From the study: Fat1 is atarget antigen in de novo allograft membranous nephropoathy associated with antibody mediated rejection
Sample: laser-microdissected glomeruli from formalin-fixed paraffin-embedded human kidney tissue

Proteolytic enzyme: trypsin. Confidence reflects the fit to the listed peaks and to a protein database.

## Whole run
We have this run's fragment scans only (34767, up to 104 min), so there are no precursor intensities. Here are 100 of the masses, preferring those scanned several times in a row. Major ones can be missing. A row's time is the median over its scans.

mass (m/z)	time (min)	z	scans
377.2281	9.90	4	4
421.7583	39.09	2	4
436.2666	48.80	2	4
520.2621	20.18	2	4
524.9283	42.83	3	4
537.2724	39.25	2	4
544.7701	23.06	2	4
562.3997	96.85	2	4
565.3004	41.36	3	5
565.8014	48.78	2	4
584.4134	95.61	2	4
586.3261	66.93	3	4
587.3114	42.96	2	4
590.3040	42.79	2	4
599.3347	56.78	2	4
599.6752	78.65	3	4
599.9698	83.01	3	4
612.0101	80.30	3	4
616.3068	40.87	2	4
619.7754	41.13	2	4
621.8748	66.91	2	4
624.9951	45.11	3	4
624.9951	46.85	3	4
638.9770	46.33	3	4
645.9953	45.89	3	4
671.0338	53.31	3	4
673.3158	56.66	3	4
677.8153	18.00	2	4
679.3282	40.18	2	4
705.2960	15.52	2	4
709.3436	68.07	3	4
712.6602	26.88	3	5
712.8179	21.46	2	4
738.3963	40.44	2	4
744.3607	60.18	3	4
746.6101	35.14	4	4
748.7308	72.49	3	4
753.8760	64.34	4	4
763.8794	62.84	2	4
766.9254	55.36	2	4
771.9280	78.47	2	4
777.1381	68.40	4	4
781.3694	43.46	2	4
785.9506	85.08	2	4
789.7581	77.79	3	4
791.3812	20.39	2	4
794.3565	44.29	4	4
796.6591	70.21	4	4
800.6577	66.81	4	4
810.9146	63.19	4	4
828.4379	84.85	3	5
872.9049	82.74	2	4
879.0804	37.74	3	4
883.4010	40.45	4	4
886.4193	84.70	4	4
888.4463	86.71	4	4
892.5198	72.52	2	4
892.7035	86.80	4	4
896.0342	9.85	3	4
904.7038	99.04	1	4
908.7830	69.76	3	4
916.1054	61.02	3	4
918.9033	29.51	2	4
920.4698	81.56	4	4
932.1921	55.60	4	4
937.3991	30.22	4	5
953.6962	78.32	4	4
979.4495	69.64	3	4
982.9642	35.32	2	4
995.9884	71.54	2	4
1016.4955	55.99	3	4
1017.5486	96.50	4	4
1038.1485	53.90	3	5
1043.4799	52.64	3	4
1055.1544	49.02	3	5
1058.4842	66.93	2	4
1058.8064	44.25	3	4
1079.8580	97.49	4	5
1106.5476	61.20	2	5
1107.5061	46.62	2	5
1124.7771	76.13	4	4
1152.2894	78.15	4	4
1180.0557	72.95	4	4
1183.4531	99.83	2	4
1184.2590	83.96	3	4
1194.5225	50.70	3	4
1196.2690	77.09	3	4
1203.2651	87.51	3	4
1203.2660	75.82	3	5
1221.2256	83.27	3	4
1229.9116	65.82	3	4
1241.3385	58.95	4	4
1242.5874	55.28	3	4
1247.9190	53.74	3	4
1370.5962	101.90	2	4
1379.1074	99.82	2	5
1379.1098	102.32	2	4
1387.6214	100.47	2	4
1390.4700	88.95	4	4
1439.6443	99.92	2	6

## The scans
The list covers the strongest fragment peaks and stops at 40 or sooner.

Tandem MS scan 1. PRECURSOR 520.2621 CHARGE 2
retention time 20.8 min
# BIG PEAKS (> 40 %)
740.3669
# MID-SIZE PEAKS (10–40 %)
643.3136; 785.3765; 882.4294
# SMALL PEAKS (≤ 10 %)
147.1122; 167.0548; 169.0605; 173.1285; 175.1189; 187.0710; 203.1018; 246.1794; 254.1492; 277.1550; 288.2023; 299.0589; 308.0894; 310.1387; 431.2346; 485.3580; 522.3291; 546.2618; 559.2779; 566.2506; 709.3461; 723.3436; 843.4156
What each peak is: 175.12 -> y1 | 431.23 -> y3 | 546.26 -> y4 | 643.31 -> y5 | 740.37 -> y6 | 187.07 -> b2 | 723.34 -> y6-NH3 | 169.06 -> b2-H2O | 310.14 -> internal PPD
Candidate: EGIPPDQQR
ID confidence: 99%
Source protein: Ubiquitin-ribosomal protein eL40 fusion protein (UBA52, P62987) (or a close relative)

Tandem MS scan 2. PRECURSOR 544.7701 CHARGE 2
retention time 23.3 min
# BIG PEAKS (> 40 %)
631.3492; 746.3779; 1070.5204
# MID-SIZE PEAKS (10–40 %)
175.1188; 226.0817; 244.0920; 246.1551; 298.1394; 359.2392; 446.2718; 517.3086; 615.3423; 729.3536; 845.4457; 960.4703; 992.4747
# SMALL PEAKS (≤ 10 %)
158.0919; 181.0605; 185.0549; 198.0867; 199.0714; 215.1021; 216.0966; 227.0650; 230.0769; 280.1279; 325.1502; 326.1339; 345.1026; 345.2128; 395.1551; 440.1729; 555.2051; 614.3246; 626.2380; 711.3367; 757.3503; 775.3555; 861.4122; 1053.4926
What each peak is: 175.12 -> y1 | 246.16 -> y2 | 359.24 -> y3 | 446.27 -> y4 | 517.31 -> y5 | 631.35 -> y6 | 746.38 -> y7 | 845.45 -> y8 | 960.47 -> y9 | 244.09 -> b2 | 158.09 -> y1-NH3 | 614.32 -> y6-NH3 | 729.35 -> y7-NH3 | 226.08 -> b2-H2O | 227.07 -> b2-NH3 | 325.15 -> b3-H2O | 326.13 -> b3-NH3 | 440.17 -> b4-H2O | 555.21 -> b5-NH3 | 626.24 -> b6-NH3 | 216.10 -> a2 | 215.10 -> internal DV | 230.08 -> internal DN
Candidate: QDVDNASLAR
ID confidence: 99%
Source protein: Vimentin (VIM, P08670)

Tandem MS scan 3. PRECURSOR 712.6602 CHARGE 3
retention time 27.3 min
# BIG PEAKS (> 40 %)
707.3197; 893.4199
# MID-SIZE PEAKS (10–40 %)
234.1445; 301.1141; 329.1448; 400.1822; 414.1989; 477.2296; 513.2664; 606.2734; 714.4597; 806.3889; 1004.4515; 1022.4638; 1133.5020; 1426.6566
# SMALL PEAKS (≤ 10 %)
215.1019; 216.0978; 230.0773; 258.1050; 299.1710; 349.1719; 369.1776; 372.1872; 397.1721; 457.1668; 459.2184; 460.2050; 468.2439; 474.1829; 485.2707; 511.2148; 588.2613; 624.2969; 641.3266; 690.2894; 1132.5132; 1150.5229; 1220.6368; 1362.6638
What each peak is: 234.14 -> y2 | 349.17 -> y3 | 477.23 -> y4 | 606.27 -> y5 | 707.32 -> y6 | 806.39 -> y7 | 893.42 -> y8 | 1022.46 -> y9 | 1150.52 -> y10 | 215.10 -> b2 | 329.14 -> b3 | 400.18 -> b4 | 513.27 -> b5 | 641.33 -> b6 | 459.22 -> y4-H2O | 460.21 -> y4-NH3 | 588.26 -> y5-H2O | 690.29 -> y6-NH3 | 1004.45 -> y9-H2O | 1132.51 -> y10-H2O | 1133.50 -> y10-NH3 | 624.30 -> b6-NH3 | 372.19 -> a4 | 485.27 -> a5 | 216.10 -> internal QS | 230.08 -> internal DN | 299.17 -> internal NAL | 301.11 -> internal DNA | 414.20 -> internal DNAL | 474.18 -> internal TEQD
Candidate: VDNALQSGNSQESVTEQDSK
ID confidence: 99%
Source protein: Immunoglobulin kappa light chain (P0DOX7) (or a close relative)

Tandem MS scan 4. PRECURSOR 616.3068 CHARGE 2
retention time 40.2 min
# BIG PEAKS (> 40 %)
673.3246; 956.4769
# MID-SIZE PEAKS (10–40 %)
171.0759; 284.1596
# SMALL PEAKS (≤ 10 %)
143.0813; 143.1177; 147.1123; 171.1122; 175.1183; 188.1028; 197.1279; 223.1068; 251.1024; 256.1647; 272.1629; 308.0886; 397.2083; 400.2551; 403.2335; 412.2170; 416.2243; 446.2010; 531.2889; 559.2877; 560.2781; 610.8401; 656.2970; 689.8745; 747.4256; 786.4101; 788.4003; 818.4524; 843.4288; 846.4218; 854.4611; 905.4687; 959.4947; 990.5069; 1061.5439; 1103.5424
What each peak is: none
Candidate: none found

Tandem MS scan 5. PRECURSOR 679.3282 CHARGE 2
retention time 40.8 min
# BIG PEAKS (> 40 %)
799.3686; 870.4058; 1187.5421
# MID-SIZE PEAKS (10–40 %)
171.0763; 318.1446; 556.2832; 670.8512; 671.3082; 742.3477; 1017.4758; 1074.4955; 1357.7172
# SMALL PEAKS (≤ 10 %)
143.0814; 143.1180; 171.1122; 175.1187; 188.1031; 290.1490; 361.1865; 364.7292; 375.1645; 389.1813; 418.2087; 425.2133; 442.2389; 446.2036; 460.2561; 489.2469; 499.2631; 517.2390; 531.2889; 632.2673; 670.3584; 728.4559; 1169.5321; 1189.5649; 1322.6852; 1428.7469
What each peak is: 175.12 -> y1 | 442.24 -> y4 | 499.26 -> y5 | 556.28 -> y6 | 671.31 -> y7 | 742.35 -> y8 | 799.37 -> y9 | 870.41 -> y10 | 1017.48 -> y11 | 1074.50 -> y12 | 1187.54 -> y13 | 171.11 -> b2 | 425.21 -> y4-NH3 | 1169.53 -> y13-H2O | 143.12 -> a2 | 143.08 -> internal P(+15.99)G-CO | 171.08 -> internal P(+15.99)G | 318.14 -> internal P(+15.99)GF | 389.18 -> internal P(+15.99)GFA | 446.20 -> internal P(+15.99)GFAG | 517.24 -> internal P(+15.99)GFAGA
Candidate: GIP(+15.99)GFAGADGGP(+15.99)GPR
ID confidence: 70%
Source protein: Collagen alpha-2(IV) chain (COL4A2, P08572), if the peptide is right

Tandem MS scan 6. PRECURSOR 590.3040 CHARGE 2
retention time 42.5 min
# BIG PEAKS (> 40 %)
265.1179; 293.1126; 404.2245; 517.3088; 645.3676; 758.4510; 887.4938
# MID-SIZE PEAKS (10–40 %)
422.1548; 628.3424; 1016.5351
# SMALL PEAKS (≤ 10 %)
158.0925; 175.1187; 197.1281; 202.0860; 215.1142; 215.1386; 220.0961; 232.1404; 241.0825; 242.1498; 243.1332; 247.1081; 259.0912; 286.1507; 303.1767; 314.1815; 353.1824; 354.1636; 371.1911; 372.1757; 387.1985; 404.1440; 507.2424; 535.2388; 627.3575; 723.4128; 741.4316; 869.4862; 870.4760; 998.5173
What each peak is: 175.12 -> y1 | 232.14 -> y2 | 303.18 -> y3 | 404.22 -> y4 | 517.31 -> y5 | 645.37 -> y6 | 758.45 -> y7 | 887.49 -> y8 | 1016.54 -> y9 | 293.11 -> b2 | 422.15 -> b3 | 535.24 -> b4 | 158.09 -> y1-NH3 | 215.11 -> y2-NH3 | 286.15 -> y3-NH3 | 387.20 -> y4-NH3 | 627.36 -> y6-H2O | 628.34 -> y6-NH3 | 314.18 -> y6-H2O^2 | 741.43 -> y7-NH3 | 869.49 -> y8-H2O | 998.52 -> y9-H2O | 404.14 -> b3-H2O | 265.12 -> a2 | 507.24 -> a4 | 197.13 -> internal IT-H2O | 215.14 -> internal IT | 241.08 -> internal EE-H2O | 242.15 -> internal LQ | 243.13 -> internal EL | 259.09 -> internal EE | 353.18 -> internal ELQ-H2O | 354.16 -> internal EEL-H2O | 371.19 -> internal ELQ | 372.18 -> internal EEL
Candidate: YEELQITAGR
ID confidence: 99%
Source protein: Keratin, type II cytoskeletal 1 (KRT1, P04264) (or a close relative), a common contaminant

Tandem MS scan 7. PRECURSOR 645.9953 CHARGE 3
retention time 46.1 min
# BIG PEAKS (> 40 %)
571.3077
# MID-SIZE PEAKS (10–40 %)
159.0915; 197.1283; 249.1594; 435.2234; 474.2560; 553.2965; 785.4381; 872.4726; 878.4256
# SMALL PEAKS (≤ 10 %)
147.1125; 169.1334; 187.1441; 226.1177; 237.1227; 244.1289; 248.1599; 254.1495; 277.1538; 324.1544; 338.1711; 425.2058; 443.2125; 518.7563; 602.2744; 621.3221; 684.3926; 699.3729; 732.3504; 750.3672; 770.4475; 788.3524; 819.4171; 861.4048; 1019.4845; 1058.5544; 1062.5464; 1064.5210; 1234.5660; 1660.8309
What each peak is: 147.11 -> y1 | 248.16 -> y2 | 474.26 -> y4 | 571.31 -> y5 | 684.39 -> y6 | 785.44 -> y7 | 872.47 -> y8 | 1058.55 -> y9 | 277.15 -> b2 | 621.32 -> b5 | 750.37 -> b6 | 878.43 -> b7 | 553.30 -> y5-H2O | 732.35 -> b6-H2O | 861.40 -> b7-NH3 | 1234.57 -> b10-H2O | 249.16 -> a2 | 244.13 -> internal DK | 324.15 -> internal PPE | 425.21 -> internal PPET | 159.09 -> immonium W
Candidate: YLDKTEQWSTLPPETK
ID confidence: 99%
Source protein: Complement C4-B (C4B, P0C0L5) (or a close relative)

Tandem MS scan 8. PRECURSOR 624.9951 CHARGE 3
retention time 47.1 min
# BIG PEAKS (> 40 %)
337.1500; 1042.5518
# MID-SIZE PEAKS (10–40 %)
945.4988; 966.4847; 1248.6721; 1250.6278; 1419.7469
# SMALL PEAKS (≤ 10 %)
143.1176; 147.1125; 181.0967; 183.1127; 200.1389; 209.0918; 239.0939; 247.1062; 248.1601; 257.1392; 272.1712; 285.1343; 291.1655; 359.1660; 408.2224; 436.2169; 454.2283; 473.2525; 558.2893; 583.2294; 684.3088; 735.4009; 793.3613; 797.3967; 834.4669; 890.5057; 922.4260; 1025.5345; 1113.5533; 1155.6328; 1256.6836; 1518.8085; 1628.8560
What each peak is: 147.11 -> y1 | 248.16 -> y2 | 945.50 -> y8 | 473.25 -> y8^2 | 1042.55 -> y9 | 1155.63 -> y10 | 1256.68 -> y11 | 1419.75 -> y12 | 1518.81 -> y13 | 454.23 -> b4 | 1025.53 -> b9 | 1628.86 -> y14-H2O | 209.09 -> b2-H2O | 337.15 -> b3-H2O | 436.22 -> b4-H2O | 359.17 -> internal SRD
Candidate: EPQVYTLPPSRDELTK
ID confidence: 99%
Source protein: Immunoglobulin gamma-1 heavy chain (P0DOX5) (or a close relative)

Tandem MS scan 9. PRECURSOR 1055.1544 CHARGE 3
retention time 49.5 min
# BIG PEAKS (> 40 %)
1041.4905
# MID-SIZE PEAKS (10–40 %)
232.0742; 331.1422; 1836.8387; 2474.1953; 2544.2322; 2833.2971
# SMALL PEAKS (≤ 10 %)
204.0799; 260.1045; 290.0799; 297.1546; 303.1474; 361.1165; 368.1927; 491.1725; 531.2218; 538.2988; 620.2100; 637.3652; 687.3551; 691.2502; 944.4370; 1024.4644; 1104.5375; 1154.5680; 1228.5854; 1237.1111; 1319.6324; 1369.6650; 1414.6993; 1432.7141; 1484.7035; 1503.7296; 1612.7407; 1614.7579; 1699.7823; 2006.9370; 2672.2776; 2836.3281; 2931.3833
What each peak is: 687.36 -> y5 | 944.44 -> y7 | 1041.49 -> y8 | 1154.57 -> y9 | 1369.67 -> y11 | 1484.70 -> y12 | 1612.74 -> y13 | 1699.78 -> y14 | 1836.84 -> y15 | 2006.94 -> y17 | 1237.11 -> y22^2 | 2544.23 -> y23 | 2833.30 -> y25 | 232.07 -> b2 | 331.14 -> b3 | 491.17 -> b4 | 620.21 -> b5 | 691.25 -> b6 | 1024.46 -> y8-NH3 | 1228.59 -> y22-NH3^2 | 204.08 -> a2 | 303.15 -> a3 | 260.10 -> internal VC(+57.02) | 290.08 -> internal C(+57.02)E | 297.15 -> internal PAQ | 361.12 -> internal C(+57.02)EA | 368.19 -> internal APAQ | 538.30 -> internal PAQAVA
Candidate: C(+57.02)AVC(+57.02)EAPAQAVAVHSQDQSIPPC(+57.02)PQTWR
ID confidence: 99%
Source protein: Collagen alpha-4(IV) chain (COL4A4, P53420)

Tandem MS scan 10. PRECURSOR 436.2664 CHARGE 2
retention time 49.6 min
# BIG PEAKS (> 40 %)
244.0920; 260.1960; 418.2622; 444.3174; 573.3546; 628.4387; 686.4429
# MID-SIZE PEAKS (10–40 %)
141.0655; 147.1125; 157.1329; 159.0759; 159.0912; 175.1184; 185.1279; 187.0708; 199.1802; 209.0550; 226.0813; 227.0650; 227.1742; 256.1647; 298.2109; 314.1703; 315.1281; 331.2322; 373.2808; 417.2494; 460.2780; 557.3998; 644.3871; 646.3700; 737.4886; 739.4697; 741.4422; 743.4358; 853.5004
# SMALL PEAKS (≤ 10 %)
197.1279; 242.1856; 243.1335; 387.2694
What each peak is: 147.11 -> y1 | 260.20 -> y2 | 373.28 -> y3 | 444.32 -> y4 | 557.40 -> y5 | 628.44 -> y6 | 244.09 -> b2 | 315.13 -> b3 | 242.19 -> y2-H2O | 739.47 -> y7-NH3 | 226.08 -> b2-H2O | 227.07 -> b2-NH3 | 256.16 -> internal AIA | 298.21 -> internal IAL
Candidate: DQAIALLK
ID confidence: 99%
Source protein: Tensin-2 (TNS2, Q63HR2)

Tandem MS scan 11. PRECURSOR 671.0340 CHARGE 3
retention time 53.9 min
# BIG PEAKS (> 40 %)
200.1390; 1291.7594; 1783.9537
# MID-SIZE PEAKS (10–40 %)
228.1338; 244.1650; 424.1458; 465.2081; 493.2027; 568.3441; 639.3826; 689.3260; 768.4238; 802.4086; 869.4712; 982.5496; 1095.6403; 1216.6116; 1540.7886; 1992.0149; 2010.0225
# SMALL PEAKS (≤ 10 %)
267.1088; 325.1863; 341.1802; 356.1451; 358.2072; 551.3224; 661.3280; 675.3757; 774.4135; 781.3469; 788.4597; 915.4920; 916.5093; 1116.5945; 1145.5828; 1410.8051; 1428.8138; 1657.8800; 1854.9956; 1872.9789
What each peak is: 244.17 -> y2 | 358.21 -> y3 | 568.34 -> y5 | 639.38 -> y6 | 768.42 -> y7 | 869.47 -> y8 | 982.55 -> y9 | 1095.64 -> y10 | 1291.76 -> y12 | 1428.81 -> y13 | 1783.95 -> y16 | 1855.00 -> y17 | 228.13 -> b2 | 325.19 -> b3 | 1540.79 -> b14 | 341.18 -> y3-NH3 | 551.32 -> y5-NH3 | 1410.81 -> y13-H2O | 200.14 -> a2 | 267.11 -> internal EH | 356.15 -> internal PEE | 493.20 -> internal PEEH | 689.33 -> internal PEEHPV
Candidate: (+57.02)-VAPEEHPVLLTEAPLNPK
ID confidence: 90%
Source protein: Actin, cytoplasmic 2 (ACTG1, P63261) (or a close relative)

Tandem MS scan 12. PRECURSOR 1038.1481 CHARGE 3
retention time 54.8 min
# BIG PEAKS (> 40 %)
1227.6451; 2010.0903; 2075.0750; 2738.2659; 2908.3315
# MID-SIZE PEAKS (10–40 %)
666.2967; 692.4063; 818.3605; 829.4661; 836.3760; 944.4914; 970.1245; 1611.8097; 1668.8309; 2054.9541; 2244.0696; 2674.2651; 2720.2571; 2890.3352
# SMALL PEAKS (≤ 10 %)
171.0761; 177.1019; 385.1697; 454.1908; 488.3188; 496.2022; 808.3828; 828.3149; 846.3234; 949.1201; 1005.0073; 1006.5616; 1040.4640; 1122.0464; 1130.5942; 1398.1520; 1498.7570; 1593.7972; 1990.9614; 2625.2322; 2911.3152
What each peak is: 488.32 -> y4 | 692.41 -> y6 | 829.47 -> y7 | 944.49 -> y8 | 1130.59 -> y10 | 1227.65 -> y11 | 1498.76 -> y14 | 1611.81 -> y15 | 1668.83 -> y16 | 1122.05 -> y22^2 | 2625.23 -> y26 | 2738.27 -> y27 | 1398.15 -> y28^2 | 2908.33 -> y29 | 1040.46 -> b11 | 1593.80 -> y15-H2O | 2054.95 -> y20-H2O | 2674.27 -> y27-CH4SO | 2720.26 -> y27-H2O | 2890.34 -> y29-H2O | 177.10 -> a2 | 171.08 -> internal P(+15.99)G | 385.17 -> internal P(+15.99)P(+15.99)GT | 454.19 -> internal P(+15.99)GP(+15.99)P(+15.99)G | 496.20 -> internal P(+15.99)P(+15.99)GPD
Candidate: GFP(+15.99)GP(+15.99)P(+15.99)GPDGLP(+15.99)GSM(+15.99)GP(+15.99)P(+15.99)GTPSVDHGFLVTR
ID confidence: 45%
Alternative assignments: GFP(+15.99)GPP(+15.99)GP(+15.99)DGLP(+15.99)GSM(+15.99)GP(+15.99)P(+15.99)GTPSVDHGFLVTR 25%
These differ only in where the modification sits.
Source protein: Collagen alpha-1(IV) chain (COL4A1, P02462), if the peptide is right

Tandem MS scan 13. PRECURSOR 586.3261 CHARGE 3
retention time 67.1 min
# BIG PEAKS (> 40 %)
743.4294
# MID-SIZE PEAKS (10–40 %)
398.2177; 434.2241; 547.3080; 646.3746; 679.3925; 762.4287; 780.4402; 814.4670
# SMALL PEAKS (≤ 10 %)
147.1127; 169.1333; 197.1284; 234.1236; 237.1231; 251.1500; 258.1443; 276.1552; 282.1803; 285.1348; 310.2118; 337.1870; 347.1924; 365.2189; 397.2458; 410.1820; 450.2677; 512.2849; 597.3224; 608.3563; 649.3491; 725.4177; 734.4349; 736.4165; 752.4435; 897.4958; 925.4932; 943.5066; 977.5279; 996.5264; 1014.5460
What each peak is: 147.11 -> y1 | 276.16 -> y2 | 347.19 -> y3 | 434.22 -> y4 | 547.31 -> y5 | 646.37 -> y6 | 743.43 -> y7 | 814.47 -> y8 | 977.53 -> y9 | 251.15 -> b2 | 398.22 -> b3 | 608.36 -> b5 | 679.39 -> b6 | 780.44 -> b7 | 943.51 -> b8 | 1014.55 -> b9 | 258.14 -> y2-H2O | 725.42 -> y7-H2O | 762.43 -> b7-H2O | 925.49 -> b8-H2O | 996.53 -> b9-H2O | 752.44 -> a7 | 169.13 -> internal PV-CO | 197.13 -> internal PV | 282.18 -> internal PLA | 285.13 -> internal HF | 310.21 -> internal PVI | 397.25 -> internal PVIS | 597.32 -> internal PVISAE
Candidate: IHFPLATYAPVISAEK
ID confidence: 99%
Source protein: Tubulin alpha-1B chain (TUBA1B, P68363) (or a close relative)

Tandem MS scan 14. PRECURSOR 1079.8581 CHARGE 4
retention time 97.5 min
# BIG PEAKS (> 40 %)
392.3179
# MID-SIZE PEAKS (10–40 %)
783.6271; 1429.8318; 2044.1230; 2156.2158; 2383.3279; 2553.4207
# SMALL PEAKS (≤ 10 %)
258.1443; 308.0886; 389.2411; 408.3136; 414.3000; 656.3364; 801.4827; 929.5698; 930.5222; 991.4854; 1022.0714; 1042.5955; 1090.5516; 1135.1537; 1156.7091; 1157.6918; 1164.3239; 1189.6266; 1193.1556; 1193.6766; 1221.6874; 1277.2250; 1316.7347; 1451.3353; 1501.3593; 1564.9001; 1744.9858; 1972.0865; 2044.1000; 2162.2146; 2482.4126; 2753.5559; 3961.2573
What each peak is: 389.24 -> y3 | 801.48 -> y6 | 929.57 -> y7 | 1156.71 -> y10 | 1316.73 -> y11 | 1429.83 -> y12 | 1972.09 -> y17 | 1022.07 -> y18^2 | 2156.22 -> y19 | 1135.15 -> y20^2 | 2383.33 -> y21 | 2482.41 -> y22 | 2553.42 -> y23 | 1277.23 -> y23^2 | 2753.56 -> y25 | 1744.99 -> y31^2 | 656.34 -> b6 | 991.49 -> b9 | 1090.55 -> b10 | 1189.63 -> b11 | 258.14 -> y2-H2O
Candidate: APSTWLTAYVVKVFSLAVNLIAIDSQVLC(+57.02)GAVKWLILEK
ID confidence: 99%
Source protein: Complement C3 (C3, P01024)

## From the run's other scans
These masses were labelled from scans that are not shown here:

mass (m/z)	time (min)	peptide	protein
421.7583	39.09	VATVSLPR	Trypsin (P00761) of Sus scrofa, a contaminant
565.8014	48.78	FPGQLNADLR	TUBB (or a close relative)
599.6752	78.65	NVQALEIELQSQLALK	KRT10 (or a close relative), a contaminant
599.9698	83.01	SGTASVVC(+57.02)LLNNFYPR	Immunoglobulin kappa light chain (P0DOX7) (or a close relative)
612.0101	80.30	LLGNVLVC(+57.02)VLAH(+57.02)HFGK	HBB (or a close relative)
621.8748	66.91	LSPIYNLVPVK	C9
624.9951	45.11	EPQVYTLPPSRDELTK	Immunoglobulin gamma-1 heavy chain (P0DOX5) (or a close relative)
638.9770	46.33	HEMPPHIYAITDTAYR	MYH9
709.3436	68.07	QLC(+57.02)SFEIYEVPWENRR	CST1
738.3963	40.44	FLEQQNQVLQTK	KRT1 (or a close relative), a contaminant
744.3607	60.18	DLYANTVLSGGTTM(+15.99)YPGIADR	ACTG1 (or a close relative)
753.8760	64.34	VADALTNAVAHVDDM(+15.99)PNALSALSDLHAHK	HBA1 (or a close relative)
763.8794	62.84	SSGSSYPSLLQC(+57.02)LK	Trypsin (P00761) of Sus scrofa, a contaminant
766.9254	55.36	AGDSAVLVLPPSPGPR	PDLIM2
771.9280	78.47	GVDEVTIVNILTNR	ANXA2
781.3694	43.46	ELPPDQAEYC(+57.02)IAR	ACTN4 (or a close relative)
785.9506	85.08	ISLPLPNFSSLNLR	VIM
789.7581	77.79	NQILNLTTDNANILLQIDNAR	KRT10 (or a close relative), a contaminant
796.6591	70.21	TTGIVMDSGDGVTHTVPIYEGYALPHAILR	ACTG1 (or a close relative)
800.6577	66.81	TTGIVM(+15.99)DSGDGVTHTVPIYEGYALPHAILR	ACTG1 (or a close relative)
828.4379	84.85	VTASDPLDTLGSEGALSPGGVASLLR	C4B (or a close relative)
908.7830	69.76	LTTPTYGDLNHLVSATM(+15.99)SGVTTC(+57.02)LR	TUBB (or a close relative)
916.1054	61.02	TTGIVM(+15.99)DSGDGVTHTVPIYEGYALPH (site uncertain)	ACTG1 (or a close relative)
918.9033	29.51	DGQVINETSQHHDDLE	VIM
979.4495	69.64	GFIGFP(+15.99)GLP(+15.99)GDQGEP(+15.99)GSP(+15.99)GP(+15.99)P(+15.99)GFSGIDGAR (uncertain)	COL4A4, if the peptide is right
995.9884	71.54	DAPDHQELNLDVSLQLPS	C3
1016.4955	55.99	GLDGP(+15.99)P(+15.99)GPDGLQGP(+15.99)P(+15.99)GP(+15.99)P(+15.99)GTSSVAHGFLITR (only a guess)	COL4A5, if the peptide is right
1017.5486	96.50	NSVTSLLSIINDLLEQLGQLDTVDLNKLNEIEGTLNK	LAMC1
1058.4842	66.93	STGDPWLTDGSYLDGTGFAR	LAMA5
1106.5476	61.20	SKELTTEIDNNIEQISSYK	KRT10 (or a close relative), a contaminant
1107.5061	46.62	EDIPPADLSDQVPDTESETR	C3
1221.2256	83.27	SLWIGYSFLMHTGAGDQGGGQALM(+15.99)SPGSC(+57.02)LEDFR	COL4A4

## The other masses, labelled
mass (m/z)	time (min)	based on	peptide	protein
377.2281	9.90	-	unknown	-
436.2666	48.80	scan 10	DQAIALLK	TNS2
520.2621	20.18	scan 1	EGIPPDQQR	UBA52 (or a close relative)
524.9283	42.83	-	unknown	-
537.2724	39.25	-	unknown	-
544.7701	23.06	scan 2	QDVDNASLAR	VIM
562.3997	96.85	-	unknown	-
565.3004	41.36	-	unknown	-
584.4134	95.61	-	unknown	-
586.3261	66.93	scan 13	IHFPLATYAPVISAEK	TUBA1B (or a close relative)
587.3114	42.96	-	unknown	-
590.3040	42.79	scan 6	YEELQITAGR	KRT1 (or a close relative), a contaminant
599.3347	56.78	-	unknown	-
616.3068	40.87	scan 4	unknown	-
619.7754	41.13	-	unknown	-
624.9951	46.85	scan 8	EPQVYTLPPSRDELTK	Immunoglobulin gamma-1 heavy chain (P0DOX5) (or a close relative)
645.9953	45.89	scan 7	YLDKTEQWSTLPPETK	C4B (or a close relative)
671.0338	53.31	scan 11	(+57.02)-VAPEEHPVLLTEAPLNPK	ACTG1 (or a close relative)
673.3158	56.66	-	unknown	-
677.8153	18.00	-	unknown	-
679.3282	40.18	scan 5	GIP(+15.99)GFAGADGGP(+15.99)GPR (uncertain)	COL4A2, if the peptide is right
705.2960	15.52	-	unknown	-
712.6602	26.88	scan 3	VDNALQSGNSQESVTEQDSK	Immunoglobulin kappa light chain (P0DOX7) (or a close relative)
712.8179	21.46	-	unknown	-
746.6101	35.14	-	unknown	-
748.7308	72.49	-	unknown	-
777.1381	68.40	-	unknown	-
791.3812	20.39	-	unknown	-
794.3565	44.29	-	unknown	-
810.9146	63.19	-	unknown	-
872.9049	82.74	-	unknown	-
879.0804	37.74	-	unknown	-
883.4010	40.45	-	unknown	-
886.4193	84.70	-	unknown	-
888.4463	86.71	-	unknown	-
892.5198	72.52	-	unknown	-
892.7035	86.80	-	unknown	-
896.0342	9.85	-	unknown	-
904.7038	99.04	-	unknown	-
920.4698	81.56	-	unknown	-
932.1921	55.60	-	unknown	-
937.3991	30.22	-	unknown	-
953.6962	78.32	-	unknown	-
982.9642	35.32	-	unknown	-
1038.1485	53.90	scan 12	GFP(+15.99)GP(+15.99)P(+15.99)GPDGLP(+15.99)GSM(+15.99)GP(+15.99)P(+15.99)GTPSVDHGFLVTR (only a guess)	COL4A1, if the peptide is right
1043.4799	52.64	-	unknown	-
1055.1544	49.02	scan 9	C(+57.02)AVC(+57.02)EAPAQAVAVHSQDQSIPPC(+57.02)PQTWR	COL4A4
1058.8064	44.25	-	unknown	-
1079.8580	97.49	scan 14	APSTWLTAYVVKVFSLAVNLIAIDSQVLC(+57.02)GAVKWLILEK	C3
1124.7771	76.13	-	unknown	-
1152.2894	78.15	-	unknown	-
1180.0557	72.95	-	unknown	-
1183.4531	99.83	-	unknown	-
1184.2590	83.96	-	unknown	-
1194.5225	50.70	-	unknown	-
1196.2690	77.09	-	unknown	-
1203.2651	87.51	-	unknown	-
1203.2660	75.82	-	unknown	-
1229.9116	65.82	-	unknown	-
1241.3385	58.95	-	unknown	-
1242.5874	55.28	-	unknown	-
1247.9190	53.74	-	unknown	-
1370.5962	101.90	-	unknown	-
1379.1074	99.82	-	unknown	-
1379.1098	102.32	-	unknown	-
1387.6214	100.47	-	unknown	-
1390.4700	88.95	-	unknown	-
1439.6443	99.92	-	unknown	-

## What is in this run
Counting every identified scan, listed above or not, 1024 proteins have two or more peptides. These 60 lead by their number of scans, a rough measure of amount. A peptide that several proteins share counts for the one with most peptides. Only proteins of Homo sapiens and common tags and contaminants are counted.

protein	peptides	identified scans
Myosin-9 (MYH9, P35579)	146	317
Alpha-actinin-4 (ACTN4, O43707)	96	282
Basement membrane-specific heparan sulfate proteoglycan core protein (HSPG2, P98160)	151	271
Actin, cytoplasmic 2 (ACTG1, P63261)	60	265
Albumin (ALB, P02768)	77	258
Vimentin (VIM, P08670)	60	244
Laminin subunit alpha-5 (LAMA5, O15230)	122	243
Laminin subunit beta-2 (LAMB2, P55268)	101	207
Complement C3 (C3, P01024)	85	202
Talin-1 (TLN1, Q9Y490)	120	199
Collagen alpha-3(VI) chain (COL6A3, P12111)	107	180
Plectin (PLEC, Q15149)	151	178
Keratin, type II cytoskeletal 1 (KRT1, P04264), a common contaminant	54	169
Keratin, type I cytoskeletal 10 (KRT10, P13645), a common contaminant	44	167
Filamin-A (FLNA, P21333)	107	166
Hemoglobin subunit beta (HBB, P68871)	24	128
Laminin subunit gamma-1 (LAMC1, P11047)	66	124
Complement C4-B (C4B, P0C0L5)	60	124
Fibronectin (FN1, P02751)	76	122
Trypsin (P00761, Sus scrofa), a common contaminant	31	122
Spectrin alpha chain, non-erythrocytic 1 (SPTAN1, Q13813)	96	119
Keratin, type II cytoskeletal 2 epidermal (KRT2, P35908), a common contaminant	48	115
Vinculin (VCL, P18206)	64	112
Collagen alpha-4(IV) chain (COL4A4, P53420)	41	108
Nestin (NES, P48681)	64	107
Nidogen-1 (NID1, P14543)	57	104
Hemoglobin subunit alpha (HBA1, P69905)	23	104
Neuroblast differentiation-associated protein AHNAK (AHNAK, Q09666)	89	103
Agrin (AGRN, O00468)	66	102
Spectrin beta chain, non-erythrocytic 1 (SPTBN1, Q01082)	77	101
Keratin, type I cytoskeletal 9 (KRT9, P35527), a common contaminant	36	100
Immunoglobulin gamma-1 heavy chain (P0DOX5)	25	98
Tubulin beta chain (TUBB, P07437)	32	95
Fibrillin-1 (FBN1, P35555)	72	90
Collagen alpha-2(IV) chain (COL4A2, P08572)	30	87
Tubulin alpha-1B chain (TUBA1B, P68363) (or a close relative)	27	73
Prelamin-A/C (LMNA, P02545)	43	72
Isoform 2 of Synaptopodin (SYNPO, Q8N3V7-2)	41	68
Collagen alpha-3(IV) chain (COL4A3, Q01955)	28	67
Clathrin heavy chain 1 (CLTC, Q00610)	49	66
Gelsolin (GSN, P06396)	35	65
Alpha-2-macroglobulin (A2M, P01023)	46	63
Moesin (MSN, P26038)	40	62
Collagen alpha-1(IV) chain (COL4A1, P02462)	26	62
Ras GTPase-activating-like protein IQGAP2 (IQGAP2, Q13576)	48	60
Annexin A2 (ANXA2, P07355)	27	60
Tight junction protein 1 (TJP1, Q07157)	45	57
Cytoplasmic dynein 1 heavy chain 1 (DYNC1H1, Q14204)	54	56
EH domain-containing protein 3 (EHD3, Q9NZN3)	34	56
Unconventional myosin-Ic (MYO1C, O00159)	41	55
Fibrinogen alpha chain (FGA, P02671)	31	55
Glyceraldehyde-3-phosphate dehydrogenase (GAPDH, P04406)	19	54
Immunoglobulin heavy constant mu (IGHM, P01871)	22	52
Neprilysin (MME, P08473)	34	50
Serotransferrin (TF, P02787)	33	50
Collagen alpha-1(VI) chain (COL6A1, P12109)	28	50
Collagen alpha-1(XVIII) chain (COL18A1, P39060)	27	50
PDZ and LIM domain protein 2 (PDLIM2, Q96JY6)	18	48
Histone H4 (H4C1, P62805)	10	46
Immunoglobulin kappa light chain (P0DOX7) (or a close relative)	11	43